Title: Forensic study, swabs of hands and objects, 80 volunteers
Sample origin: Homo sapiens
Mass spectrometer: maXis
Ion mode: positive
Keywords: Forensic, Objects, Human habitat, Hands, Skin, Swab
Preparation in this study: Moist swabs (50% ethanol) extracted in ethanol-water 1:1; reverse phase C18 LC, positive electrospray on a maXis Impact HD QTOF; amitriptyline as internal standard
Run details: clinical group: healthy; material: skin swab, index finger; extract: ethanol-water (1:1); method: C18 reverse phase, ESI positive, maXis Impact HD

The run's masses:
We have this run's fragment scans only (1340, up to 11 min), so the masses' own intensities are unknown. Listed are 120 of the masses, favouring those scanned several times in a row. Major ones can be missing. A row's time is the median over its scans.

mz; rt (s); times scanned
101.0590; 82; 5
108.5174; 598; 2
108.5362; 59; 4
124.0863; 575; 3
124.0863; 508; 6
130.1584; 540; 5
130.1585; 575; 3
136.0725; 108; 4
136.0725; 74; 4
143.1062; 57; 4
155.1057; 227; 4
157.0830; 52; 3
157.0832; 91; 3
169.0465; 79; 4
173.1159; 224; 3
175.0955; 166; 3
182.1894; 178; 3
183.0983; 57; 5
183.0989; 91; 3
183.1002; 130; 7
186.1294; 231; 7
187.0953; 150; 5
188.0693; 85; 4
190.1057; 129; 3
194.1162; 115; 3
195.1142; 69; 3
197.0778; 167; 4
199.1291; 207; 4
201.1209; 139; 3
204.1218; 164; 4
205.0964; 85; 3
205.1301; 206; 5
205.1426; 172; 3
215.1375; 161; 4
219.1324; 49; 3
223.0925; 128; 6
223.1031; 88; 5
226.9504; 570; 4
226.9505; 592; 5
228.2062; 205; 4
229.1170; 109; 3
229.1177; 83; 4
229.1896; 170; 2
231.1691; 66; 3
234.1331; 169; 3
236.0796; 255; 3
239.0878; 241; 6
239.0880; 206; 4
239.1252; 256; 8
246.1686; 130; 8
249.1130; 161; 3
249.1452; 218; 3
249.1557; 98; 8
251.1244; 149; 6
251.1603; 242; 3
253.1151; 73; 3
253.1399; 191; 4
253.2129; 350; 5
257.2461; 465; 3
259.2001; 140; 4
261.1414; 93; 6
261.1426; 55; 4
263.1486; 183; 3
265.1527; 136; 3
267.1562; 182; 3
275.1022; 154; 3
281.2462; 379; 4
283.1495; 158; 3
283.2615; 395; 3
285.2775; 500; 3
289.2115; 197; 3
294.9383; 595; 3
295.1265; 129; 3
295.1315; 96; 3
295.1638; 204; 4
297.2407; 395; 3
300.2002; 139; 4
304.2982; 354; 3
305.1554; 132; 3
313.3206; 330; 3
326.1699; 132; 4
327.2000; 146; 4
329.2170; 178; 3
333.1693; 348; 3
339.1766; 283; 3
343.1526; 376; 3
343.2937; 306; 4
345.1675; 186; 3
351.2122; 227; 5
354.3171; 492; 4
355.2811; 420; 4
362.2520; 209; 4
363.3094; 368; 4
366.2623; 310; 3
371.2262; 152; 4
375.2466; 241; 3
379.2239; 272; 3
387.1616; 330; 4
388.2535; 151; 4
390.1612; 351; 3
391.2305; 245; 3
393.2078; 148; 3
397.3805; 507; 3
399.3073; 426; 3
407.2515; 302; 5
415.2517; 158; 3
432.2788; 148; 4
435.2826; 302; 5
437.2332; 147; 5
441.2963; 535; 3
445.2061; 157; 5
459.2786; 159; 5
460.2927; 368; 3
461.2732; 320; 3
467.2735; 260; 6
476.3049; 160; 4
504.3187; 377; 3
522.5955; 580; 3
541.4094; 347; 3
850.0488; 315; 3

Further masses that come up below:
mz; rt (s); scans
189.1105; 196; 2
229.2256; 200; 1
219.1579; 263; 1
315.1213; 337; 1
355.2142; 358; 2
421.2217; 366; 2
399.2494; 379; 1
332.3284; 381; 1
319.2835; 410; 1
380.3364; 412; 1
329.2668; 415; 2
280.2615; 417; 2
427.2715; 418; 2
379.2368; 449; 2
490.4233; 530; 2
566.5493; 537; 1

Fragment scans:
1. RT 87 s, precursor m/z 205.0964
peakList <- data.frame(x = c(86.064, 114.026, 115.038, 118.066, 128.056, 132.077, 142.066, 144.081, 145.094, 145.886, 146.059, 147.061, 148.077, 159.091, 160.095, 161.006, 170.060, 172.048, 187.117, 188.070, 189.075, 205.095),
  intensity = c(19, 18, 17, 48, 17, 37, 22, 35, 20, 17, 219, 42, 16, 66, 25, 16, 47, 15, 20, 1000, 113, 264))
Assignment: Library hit: Tryptophan; C11H12N2O2; [M+H]+; c1ccc2c(CC(N)C(=O)O)c[nH]c2c1. Ambiguous: O=C(O)CNCc1c[nH]c2ccccc12 fits too. Compound class: Indoles and derivatives.
Annotated peaks: 205.095 precursor; 188.070 C11H10NO2+ (NH3 lost); 170.060 C11H8NO+ (H2O + NH3 lost); 159.091 C10H11N2+ (CH2O2 lost); 146.059 C9H8NO+ (C2H5NO lost); 144.081 C10H10N+ (CH3NO2 lost)

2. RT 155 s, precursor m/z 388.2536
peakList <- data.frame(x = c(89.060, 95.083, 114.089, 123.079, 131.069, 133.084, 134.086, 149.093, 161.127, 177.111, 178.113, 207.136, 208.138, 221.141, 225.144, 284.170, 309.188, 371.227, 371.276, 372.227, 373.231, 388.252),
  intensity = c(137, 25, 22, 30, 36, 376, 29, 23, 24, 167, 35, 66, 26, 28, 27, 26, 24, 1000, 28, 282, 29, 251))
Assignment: Likely Octaethylene glycol, OCCOCCOCCOCCOCCOCCOCCOCCO (C16H34O9, [M+NH4]+). Confidence 0.85. Class: Organooxygen compounds.
Annotated peaks: 388.252 precursor; 371.227 C16H35O9+ (NH3 lost); 207.136 C13H19O2+; 177.111 C8H17O4+; 133.084 C6H13O3+; 89.060 C4H9O2+
Ranked candidates for C16H34O9 [M+NH4]+: 85% Octaethylene glycol, OCCOCCOCCOCCOCCOCCOCCOCCO; 15% not listed

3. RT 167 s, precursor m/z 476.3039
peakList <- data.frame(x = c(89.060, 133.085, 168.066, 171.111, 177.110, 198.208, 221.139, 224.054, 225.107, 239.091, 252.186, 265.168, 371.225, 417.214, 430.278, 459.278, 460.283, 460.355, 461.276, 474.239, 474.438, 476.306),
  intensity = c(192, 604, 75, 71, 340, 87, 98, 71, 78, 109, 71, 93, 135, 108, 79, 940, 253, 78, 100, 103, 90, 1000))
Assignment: Likely decaethylene glycol, OCCOCCOCCOCCOCCOCCOCCOCCOCCOCCO (C20H42O11, [M+NH4]+). Confidence 0.85.
Annotated peaks: 476.306 precursor; 459.278 C20H43O11+ (NH3 lost); 371.225 C16H35O9+; 239.091 C12H15O5+; 221.139 C10H21O5+; 133.085 C6H13O3+; 89.060 C4H9O2+
Ranked candidates for C20H42O11 [M+NH4]+: 85% decaethylene glycol, OCCOCCOCCOCCOCCOCCOCCOCCOCCOCCO; 15% not listed

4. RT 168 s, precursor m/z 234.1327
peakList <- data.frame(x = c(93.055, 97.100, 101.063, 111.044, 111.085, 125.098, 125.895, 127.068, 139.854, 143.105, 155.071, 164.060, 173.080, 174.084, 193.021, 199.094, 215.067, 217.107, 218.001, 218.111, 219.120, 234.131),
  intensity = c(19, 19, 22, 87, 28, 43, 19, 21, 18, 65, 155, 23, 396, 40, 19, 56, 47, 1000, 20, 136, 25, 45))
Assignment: Likely Lactone G (AA-DEG), O=C1CCCCC(=O)OCCOCCO1 (C10H16O5, [M+NH4]+). Confidence 0.87.
Annotated peaks: 234.131 precursor; 217.107 C10H17O5+ (NH3 lost); 173.080 C8H13O4+ (C2H7NO lost); 155.071 C8H11O3+; 143.105 C8H15O2+ (C2H5NO3 lost); 111.044 C6H7O2+
Ranked candidates for C10H16O5 [M+NH4]+: 87% Lactone G (AA-DEG), O=C1CCCCC(=O)OCCOCCO1; 13% not listed

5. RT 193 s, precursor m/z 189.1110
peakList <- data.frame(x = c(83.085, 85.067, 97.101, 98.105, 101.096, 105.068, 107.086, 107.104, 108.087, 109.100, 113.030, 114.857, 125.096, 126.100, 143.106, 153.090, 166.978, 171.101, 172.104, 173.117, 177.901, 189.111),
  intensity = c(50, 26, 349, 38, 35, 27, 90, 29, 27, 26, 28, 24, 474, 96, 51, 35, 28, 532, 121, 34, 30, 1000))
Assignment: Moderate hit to Azelaic acid, O=C(O)CCCCCCCC(=O)O; C9H16O4 as [M+H]+. The formula is firmer than the structure. In shorthand, FA 9:1;O2. Belongs to Lipids and lipid-like molecules / Fatty Acyls.
Annotated peaks: 189.111 precursor; 171.101 C9H15O3+ (H2O lost); 153.090 C9H13O2+ (2 H2O lost); 143.106 C8H15O2+ (CH2O2 lost); 125.096 C8H13O+ (CH2O2 + H2O lost); 107.086 C8H11+; 101.096 C6H13O+ (C3H4O3 lost); 97.101 C7H13+ (C2H4O4 lost); 83.085 C6H11+

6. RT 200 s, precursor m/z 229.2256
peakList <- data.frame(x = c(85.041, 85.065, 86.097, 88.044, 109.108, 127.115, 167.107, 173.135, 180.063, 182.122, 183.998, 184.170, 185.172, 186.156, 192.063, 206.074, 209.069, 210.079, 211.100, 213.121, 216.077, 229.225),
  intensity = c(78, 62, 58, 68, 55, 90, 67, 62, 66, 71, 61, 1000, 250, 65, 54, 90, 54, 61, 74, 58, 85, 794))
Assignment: Tentatively N-[3-(dimethylamino)propyl]octanamide, CCCCCCCC(=O)NCCCN(C)C (C13H28N2O, [M+H]+). A better scan would help confirm this. Confidence 0.66.
Annotated peaks: 229.225 precursor; 184.170 C11H22NO+ (C2H7N lost); 86.097 C5H12N+; 85.065 C5H9O+
Ranked candidates for C13H28N2O [M+H]+: 66% N-[3-(dimethylamino)propyl]octanamide, CCCCCCCC(=O)NCCCN(C)C; 34% not listed

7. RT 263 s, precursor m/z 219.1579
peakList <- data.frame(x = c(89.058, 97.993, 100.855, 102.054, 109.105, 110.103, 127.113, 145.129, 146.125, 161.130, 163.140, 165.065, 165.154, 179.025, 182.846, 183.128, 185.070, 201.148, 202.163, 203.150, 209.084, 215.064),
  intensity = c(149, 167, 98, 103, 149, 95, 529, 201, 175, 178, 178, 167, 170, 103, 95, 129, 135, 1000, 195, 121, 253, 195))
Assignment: Probably MG 8:0, C11H22O4, as [M+H]+. Much of the strong signal is not assigned to this ion.

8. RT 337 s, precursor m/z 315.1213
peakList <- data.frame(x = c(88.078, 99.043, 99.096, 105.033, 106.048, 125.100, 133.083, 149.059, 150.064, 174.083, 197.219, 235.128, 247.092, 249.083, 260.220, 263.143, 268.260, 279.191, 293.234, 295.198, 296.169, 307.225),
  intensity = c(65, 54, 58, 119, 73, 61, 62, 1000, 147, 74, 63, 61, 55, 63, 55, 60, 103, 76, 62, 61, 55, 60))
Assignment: Tentatively Diethylene glycol dibenzoate, O=C(OCCOCCOC(=O)c1ccccc1)c1ccccc1 or a related isomer (C18H18O5, [M+H]+). Confidence 0.57.
Annotated peaks: 149.059 C9H9O2+; 105.033 C7H5O+; 99.043 C5H7O2+
Ranked candidates for C18H18O5 [M+H]+: 43% Diethylene glycol dibenzoate, O=C(OCCOCCOC(=O)c1ccccc1)c1ccccc1; 57% not listed

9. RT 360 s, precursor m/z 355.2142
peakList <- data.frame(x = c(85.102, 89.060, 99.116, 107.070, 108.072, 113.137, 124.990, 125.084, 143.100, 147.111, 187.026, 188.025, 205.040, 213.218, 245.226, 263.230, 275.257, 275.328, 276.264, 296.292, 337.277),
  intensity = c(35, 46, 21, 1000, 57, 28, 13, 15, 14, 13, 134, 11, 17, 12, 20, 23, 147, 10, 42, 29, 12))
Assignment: Likely 2-(2-dodecoxyethoxy)ethyl hydrogen sulfate, CCCCCCCCCCCCOCCOCCOS(=O)(=O)O or a close isomer (C16H34O6S, [M+H]+). Confidence 0.75. Class: Organic sulfuric acids and derivatives.
Annotated peaks: 275.257 C16H35O3+ (SO3 lost); 187.026 C4H11O6S+; 107.070 C4H11O3+; 89.060 C4H9O2+

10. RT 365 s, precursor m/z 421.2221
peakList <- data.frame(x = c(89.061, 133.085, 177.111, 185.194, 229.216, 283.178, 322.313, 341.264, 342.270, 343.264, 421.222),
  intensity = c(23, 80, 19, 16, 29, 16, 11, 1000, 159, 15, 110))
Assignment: Likely 2-[2-(2-dodecoxyethoxy)ethoxy]ethyl hydrogen sulfate, CCCCCCCCCCCCOCCOCCOCCOS(=O)(=O)O or a close isomer (C18H38O7S, [M+Na]+). Confidence 0.72.
Annotated peaks: 421.222 precursor; 341.264 C18H38NaO4+ (SO3 lost); 133.085 C6H13O3+

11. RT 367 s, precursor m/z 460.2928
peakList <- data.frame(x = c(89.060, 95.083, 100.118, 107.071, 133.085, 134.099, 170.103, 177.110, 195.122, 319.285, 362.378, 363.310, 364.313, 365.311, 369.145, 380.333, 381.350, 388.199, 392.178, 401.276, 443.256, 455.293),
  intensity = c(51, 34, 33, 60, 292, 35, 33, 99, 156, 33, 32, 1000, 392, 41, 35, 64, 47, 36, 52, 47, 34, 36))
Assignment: Tentatively CCCCCCCCCCCCOCCOCCOCCOCCOS(=O)(=O)O or a related isomer (C20H42O8S, [M+NH4]+). Confidence 0.60. Class: Organic sulfuric acids and derivatives.
Annotated peaks: 363.310 C20H43O5+ (H3NO3S lost); 195.122 C8H19O5+; 177.110 C8H17O4+; 133.085 C6H13O3+; 107.071 C4H11O3+; 89.060 C4H9O2+

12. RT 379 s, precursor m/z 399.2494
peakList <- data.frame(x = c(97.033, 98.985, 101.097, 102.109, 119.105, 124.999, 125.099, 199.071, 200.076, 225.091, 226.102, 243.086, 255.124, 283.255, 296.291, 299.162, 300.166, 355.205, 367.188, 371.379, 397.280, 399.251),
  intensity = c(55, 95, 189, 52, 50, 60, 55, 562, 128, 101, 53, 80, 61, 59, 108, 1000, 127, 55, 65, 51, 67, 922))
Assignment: Likely Tri(butoxyethyl)phosphate, CCCCOCCOP(=O)(OCCOCCCC)OCCOCCCC or a close isomer (C18H39O7P, [M+H]+). Confidence 0.71. Class: Organic phosphoric acids and derivatives. A better scan would help confirm this.
Annotated peaks: 399.251 precursor; 299.162 C12H28O6P+; 124.999 C2H6O4P+; 119.105 C6H15O2+; 101.097 C6H13O+; 98.985 H4O4P+
Ranked candidates for C18H39O7P [M+H]+: 45% Tri(butoxyethyl)phosphate, CCCCOCCOP(=O)(OCCOCCCC)OCCOCCCC; 4% tris[1-(2-methylpropoxy)ethyl] phosphate, CC(C)COC(C)OP(=O)(OC(C)OCC(C)C)OC(C)OCC(C)C; 51% not listed

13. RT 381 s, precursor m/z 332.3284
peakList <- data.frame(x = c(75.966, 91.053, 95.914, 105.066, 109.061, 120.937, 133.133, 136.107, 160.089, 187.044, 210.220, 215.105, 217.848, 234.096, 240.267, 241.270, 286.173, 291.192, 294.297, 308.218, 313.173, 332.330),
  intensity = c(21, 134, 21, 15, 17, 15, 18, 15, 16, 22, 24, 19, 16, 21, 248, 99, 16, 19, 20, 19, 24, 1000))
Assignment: Tentatively Benzyl-dimethyl-tetradecylammonium, CCCCCCCCCCCCCC[N+](C)(C)Cc1ccccc1 or a related isomer (C23H42N, [M]+). Confidence 0.56. Class: Benzene and substituted derivatives.
Annotated peaks: 332.330 precursor; 240.267 C16H34N+ (C7H8 lost); 210.220 C14H28N+

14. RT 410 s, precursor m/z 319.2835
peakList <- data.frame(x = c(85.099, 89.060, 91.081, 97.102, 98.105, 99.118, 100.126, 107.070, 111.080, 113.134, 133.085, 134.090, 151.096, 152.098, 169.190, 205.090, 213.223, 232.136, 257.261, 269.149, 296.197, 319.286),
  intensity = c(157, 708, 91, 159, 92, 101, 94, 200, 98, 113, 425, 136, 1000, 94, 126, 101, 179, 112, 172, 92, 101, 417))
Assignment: Tentatively Triethylene Glycol Monododecyl Ether, CCCCCCCCCCCCOCCOCCOCCO or a related isomer (C18H38O4, [M+H]+). A better scan would help confirm this. Confidence 0.53.
Annotated peaks: 319.286 precursor; 151.096 C6H15O4+; 111.080 C7H11O+; 107.070 C4H11O3+; 97.102 C7H13+
Ranked candidates for C18H38O4 [M+H]+: 15% Triethylene Glycol Monododecyl Ether, CCCCCCCCCCCCOCCOCCOCCO; 85% not listed

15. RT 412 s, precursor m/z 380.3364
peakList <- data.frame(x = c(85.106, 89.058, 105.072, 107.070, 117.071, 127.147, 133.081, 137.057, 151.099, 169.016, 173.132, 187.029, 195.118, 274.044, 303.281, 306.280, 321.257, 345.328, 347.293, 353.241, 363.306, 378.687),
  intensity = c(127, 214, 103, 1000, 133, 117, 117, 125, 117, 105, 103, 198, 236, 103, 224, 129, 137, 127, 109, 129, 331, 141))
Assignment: Tentatively 3,6,9,12-Tetraoxatetracosan-1-ol, CCCCCCCCCCCCOCCOCCOCCOCCO or a related isomer (C20H42O5, [M+NH4]+).

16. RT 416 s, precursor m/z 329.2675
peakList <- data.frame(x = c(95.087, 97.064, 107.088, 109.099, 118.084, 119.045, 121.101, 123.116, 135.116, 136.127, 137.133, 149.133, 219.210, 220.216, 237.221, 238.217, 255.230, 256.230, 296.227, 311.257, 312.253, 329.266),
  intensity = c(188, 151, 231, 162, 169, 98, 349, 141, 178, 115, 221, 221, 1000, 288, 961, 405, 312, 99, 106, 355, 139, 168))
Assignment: Probably MG 16:1, C19H36O4, as [M+H]+. Confidence 0.74.
Annotated peaks: 329.266 precursor; 311.257 C19H35O3+ (H2O lost); 255.230 C16H31O2+ (C3H6O2 lost); 237.221 C16H29O+ (C3H8O3 lost); 219.210 C16H27+; 137.133 C10H17+; 135.116 C10H15+; 123.116 C9H15+; 121.101 C9H13+; 97.064 C6H9O+

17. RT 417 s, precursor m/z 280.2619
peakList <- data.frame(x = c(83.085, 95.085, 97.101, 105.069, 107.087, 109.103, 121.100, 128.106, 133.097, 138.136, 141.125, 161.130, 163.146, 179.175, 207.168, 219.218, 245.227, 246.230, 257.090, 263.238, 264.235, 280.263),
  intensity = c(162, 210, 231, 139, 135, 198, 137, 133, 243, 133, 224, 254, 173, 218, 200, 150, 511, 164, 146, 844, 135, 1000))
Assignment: Tentatively the lipid FA 18:2 amide (C18H33NO, [M+H]+). Much of the strong signal is not assigned to this ion.

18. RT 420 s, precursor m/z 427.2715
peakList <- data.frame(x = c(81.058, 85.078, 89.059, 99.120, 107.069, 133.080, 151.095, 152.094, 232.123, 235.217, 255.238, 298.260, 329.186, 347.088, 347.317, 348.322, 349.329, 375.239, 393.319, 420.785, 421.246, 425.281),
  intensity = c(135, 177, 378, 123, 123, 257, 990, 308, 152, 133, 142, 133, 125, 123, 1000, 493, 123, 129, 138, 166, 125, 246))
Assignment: Tentatively 2-[2-(2-tetradecoxyethoxy)ethoxy]ethyl hydrogen sulfate, CCCCCCCCCCCCCCOCCOCCOCCOS(=O)(=O)O or a related isomer (C20H42O7S, [M+H]+). Much of the strong signal is not assigned to this ion.

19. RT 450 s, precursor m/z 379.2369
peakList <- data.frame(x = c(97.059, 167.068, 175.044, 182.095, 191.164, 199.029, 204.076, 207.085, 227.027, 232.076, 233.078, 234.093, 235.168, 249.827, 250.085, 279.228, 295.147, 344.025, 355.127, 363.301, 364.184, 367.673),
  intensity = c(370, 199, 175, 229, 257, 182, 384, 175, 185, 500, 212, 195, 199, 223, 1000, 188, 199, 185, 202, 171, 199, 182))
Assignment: Tentatively Octocrylene, CCCCC(CC)COC(=O)C(C#N)=C(c1ccccc1)c1ccccc1 (C24H27NO2, [M+NH4]+). Much of the strong signal is not assigned to this ion.

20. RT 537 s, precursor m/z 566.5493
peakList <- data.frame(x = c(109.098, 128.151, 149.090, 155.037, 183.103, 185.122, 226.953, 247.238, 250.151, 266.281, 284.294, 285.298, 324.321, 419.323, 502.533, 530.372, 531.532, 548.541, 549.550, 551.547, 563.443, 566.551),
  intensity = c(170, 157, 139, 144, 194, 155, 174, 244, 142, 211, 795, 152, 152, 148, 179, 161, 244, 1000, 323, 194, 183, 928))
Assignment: Probably Cer 36:1;O2, C36H71NO3, as [M+H]+.

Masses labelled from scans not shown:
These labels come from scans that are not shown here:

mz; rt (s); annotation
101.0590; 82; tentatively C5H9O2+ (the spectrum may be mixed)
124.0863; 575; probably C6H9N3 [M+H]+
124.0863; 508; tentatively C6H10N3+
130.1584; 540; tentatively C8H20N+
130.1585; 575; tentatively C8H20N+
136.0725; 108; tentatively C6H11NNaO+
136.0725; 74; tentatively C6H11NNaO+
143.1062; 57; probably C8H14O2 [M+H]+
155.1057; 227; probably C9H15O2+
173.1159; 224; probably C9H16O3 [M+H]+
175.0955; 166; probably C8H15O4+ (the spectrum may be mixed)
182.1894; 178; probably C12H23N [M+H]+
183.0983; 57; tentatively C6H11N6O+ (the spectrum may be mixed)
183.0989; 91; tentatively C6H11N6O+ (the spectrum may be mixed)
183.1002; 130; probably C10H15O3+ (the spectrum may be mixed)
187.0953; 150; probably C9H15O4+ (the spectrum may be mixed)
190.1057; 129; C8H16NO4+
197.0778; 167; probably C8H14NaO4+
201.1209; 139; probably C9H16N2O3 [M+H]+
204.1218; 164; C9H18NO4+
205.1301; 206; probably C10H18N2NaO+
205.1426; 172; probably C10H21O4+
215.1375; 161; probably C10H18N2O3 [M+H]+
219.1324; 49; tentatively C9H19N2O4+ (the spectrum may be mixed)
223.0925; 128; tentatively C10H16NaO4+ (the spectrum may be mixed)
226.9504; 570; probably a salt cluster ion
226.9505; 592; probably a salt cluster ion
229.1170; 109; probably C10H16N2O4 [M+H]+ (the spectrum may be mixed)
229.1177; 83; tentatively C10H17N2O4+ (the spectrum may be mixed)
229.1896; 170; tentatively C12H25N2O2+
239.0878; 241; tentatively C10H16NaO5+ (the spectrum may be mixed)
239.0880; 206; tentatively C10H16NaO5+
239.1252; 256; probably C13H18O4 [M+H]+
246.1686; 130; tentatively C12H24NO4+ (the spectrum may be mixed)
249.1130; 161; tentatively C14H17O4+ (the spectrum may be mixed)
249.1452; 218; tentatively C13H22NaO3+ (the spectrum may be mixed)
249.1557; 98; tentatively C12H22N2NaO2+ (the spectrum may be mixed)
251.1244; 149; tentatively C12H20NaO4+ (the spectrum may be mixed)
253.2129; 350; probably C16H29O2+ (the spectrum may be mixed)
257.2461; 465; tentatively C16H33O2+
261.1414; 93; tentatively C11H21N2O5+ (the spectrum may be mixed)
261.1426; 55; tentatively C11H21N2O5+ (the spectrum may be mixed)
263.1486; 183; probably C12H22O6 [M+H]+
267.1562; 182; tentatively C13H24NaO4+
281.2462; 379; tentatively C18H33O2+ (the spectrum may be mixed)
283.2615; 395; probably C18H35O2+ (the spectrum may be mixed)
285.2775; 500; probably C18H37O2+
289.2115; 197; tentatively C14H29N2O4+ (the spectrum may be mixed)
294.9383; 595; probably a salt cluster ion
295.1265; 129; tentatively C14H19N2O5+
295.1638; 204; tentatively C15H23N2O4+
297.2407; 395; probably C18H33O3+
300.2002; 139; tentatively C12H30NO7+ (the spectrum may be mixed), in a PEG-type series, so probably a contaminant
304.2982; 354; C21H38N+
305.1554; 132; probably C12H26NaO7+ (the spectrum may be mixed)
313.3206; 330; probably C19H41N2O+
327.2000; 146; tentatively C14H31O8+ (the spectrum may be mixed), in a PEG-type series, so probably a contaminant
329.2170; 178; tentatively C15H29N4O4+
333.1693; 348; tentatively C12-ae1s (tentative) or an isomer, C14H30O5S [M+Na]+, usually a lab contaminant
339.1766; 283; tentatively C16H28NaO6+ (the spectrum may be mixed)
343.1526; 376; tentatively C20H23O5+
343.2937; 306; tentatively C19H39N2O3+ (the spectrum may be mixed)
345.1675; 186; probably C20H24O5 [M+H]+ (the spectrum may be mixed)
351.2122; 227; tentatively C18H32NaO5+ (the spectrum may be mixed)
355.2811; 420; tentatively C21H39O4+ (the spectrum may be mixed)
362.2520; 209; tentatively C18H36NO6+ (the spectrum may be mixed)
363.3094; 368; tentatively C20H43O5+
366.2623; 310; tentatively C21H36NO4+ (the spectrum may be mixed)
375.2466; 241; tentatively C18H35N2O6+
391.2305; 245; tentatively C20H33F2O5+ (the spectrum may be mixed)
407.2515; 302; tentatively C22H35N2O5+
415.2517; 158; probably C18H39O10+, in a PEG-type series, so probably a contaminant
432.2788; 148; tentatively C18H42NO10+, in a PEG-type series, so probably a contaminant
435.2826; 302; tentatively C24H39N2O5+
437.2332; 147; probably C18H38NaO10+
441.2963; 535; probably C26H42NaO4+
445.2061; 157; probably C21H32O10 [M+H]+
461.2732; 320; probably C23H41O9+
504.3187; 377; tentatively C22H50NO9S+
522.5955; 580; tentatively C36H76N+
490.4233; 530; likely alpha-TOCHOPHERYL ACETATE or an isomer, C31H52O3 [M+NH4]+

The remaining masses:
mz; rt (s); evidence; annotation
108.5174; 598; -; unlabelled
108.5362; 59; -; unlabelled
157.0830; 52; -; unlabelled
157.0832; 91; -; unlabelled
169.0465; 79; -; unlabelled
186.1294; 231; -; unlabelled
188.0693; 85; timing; probably [M+H-NH3]+ of the molecule that gives 205.0964 (putatively Tryptophan or an isomer)
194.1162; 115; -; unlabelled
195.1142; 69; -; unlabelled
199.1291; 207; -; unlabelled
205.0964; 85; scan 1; putatively Tryptophan or an isomer, C11H12N2O2 [M+H]+
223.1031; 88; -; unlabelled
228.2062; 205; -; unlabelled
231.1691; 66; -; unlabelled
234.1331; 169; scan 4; likely Lactone G (AA-DEG), C10H16O5 [M+NH4]+, usually a lab contaminant
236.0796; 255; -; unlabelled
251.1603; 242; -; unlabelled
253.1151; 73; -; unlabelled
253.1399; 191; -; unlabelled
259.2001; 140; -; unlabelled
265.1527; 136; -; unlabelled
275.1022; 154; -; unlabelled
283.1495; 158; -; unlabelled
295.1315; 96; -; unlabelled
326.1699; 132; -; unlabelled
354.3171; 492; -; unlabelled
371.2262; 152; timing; probably [M+H]+ of the molecule that gives 388.2535 (likely Octaethylene glycol), usually a lab contaminant
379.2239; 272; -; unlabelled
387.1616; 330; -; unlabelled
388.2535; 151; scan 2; likely Octaethylene glycol, C16H34O9 [M+NH4]+, usually a lab contaminant
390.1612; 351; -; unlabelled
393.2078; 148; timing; probably [M+Na]+ of the molecule that gives 388.2535 (likely Octaethylene glycol), usually a lab contaminant
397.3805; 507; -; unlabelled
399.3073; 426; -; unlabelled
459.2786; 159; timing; probably [M+H]+ of the molecule that gives 476.3049 (likely decaethylene glycol), usually a lab contaminant
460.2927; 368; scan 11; tentatively CCCCCCCCCCCCOCCOCCOCCOCCOS(=O)(=O)O or an isomer, C20H42O8S [M+NH4]+, usually a lab contaminant
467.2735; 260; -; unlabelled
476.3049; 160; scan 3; likely decaethylene glycol, C20H42O11 [M+NH4]+, usually a lab contaminant
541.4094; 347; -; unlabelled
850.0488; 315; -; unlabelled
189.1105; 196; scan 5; tentatively Azelaic acid or an isomer, C9H16O4 [M+H]+
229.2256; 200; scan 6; tentatively N-[3-(dimethylamino)propyl]octanamide, C13H28N2O [M+H]+, usually a lab contaminant
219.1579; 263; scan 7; likely MG 8:0, C11H22O4 [M+H]+ (the spectrum may be mixed)
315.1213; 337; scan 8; tentatively Diethylene glycol dibenzoate or an isomer, C18H18O5 [M+H]+, usually a lab contaminant
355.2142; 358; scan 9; likely 2-(2-dodecoxyethoxy)ethyl hydrogen sulfate or an isomer, C16H34O6S [M+H]+, usually a lab contaminant
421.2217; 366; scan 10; likely 2-[2-(2-dodecoxyethoxy)ethoxy]ethyl hydrogen sulfate or an isomer, C18H38O7S [M+Na]+, usually a lab contaminant
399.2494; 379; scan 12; likely Tri(butoxyethyl)phosphate or an isomer, C18H39O7P [M+H]+, usually a lab contaminant
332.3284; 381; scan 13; tentatively Benzyl-dimethyl-tetradecylammonium or an isomer, C23H42N [M]+, usually a lab contaminant
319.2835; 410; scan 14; tentatively Triethylene Glycol Monododecyl Ether or an isomer, C18H38O4 [M+H]+, usually a lab contaminant
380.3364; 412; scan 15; tentatively 3,6,9,12-Tetraoxatetracosan-1-ol or an isomer, C20H42O5 [M+NH4]+, usually a lab contaminant
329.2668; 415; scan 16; likely MG 16:1, C19H36O4 [M+H]+
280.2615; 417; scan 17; tentatively FA 18:2 amide, C18H33NO [M+H]+ (the spectrum may be mixed)
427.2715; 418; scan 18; tentatively 2-[2-(2-tetradecoxyethoxy)ethoxy]ethyl hydrogen sulfate or an isomer, C20H42O7S [M+H]+ (the spectrum may be mixed), usually a lab contaminant
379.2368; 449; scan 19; tentatively Octocrylene, C24H27NO2 [M+NH4]+ (the spectrum may be mixed), usually a lab contaminant
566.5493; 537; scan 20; likely Cer 36:1;O2, C36H71NO3 [M+H]+

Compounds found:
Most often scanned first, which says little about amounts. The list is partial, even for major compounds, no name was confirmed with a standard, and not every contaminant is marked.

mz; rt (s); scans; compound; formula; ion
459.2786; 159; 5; likely decaethylene glycol, usually a lab contaminant; C20H42O11; probably [M+H]+
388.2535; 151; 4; likely Octaethylene glycol, usually a lab contaminant; C16H34O9; [M+NH4]+
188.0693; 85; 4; putatively Tryptophan or an isomer; C11H12N2O2; probably [M+H-NH3]+
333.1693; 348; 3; tentatively C12-ae1s (tentative) or an isomer, usually a lab contaminant; C14H30O5S; [M+Na]+
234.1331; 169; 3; likely Lactone G (AA-DEG), usually a lab contaminant; C10H16O5; [M+NH4]+
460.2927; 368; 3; tentatively CCCCCCCCCCCCOCCOCCOCCOCCOS(=O)(=O)O or an isomer, usually a lab contaminant; C20H42O8S; [M+NH4]+
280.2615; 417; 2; tentatively FA 18:2 amide (the spectrum may be mixed); C18H33NO; [M+H]+
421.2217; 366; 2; likely 2-[2-(2-dodecoxyethoxy)ethoxy]ethyl hydrogen sulfate or an isomer, usually a lab contaminant; C18H38O7S; [M+Na]+
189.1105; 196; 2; tentatively Azelaic acid or an isomer; C9H16O4; [M+H]+
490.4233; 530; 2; likely alpha-TOCHOPHERYL ACETATE or an isomer; C31H52O3; [M+NH4]+
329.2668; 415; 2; likely MG 16:1; C19H36O4; [M+H]+
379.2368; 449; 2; tentatively Octocrylene (the spectrum may be mixed), usually a lab contaminant; C24H27NO2; [M+NH4]+
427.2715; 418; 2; tentatively 2-[2-(2-tetradecoxyethoxy)ethoxy]ethyl hydrogen sulfate or an isomer (the spectrum may be mixed), usually a lab contaminant; C20H42O7S; [M+H]+
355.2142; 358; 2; likely 2-(2-dodecoxyethoxy)ethyl hydrogen sulfate or an isomer, usually a lab contaminant; C16H34O6S; [M+H]+
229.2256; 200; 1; tentatively N-[3-(dimethylamino)propyl]octanamide, usually a lab contaminant; C13H28N2O; [M+H]+
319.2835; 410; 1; tentatively Triethylene Glycol Monododecyl Ether or an isomer, usually a lab contaminant; C18H38O4; [M+H]+
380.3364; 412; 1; tentatively 3,6,9,12-Tetraoxatetracosan-1-ol or an isomer, usually a lab contaminant; C20H42O5; [M+NH4]+
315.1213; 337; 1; tentatively Diethylene glycol dibenzoate or an isomer, usually a lab contaminant; C18H18O5; [M+H]+
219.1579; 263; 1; likely MG 8:0 (the spectrum may be mixed); C11H22O4; [M+H]+
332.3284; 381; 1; tentatively Benzyl-dimethyl-tetradecylammonium or an isomer, usually a lab contaminant; C23H42N; [M]+
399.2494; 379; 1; likely Tri(butoxyethyl)phosphate or an isomer, usually a lab contaminant; C18H39O7P; [M+H]+
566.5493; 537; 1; likely Cer 36:1;O2; C36H71NO3; [M+H]+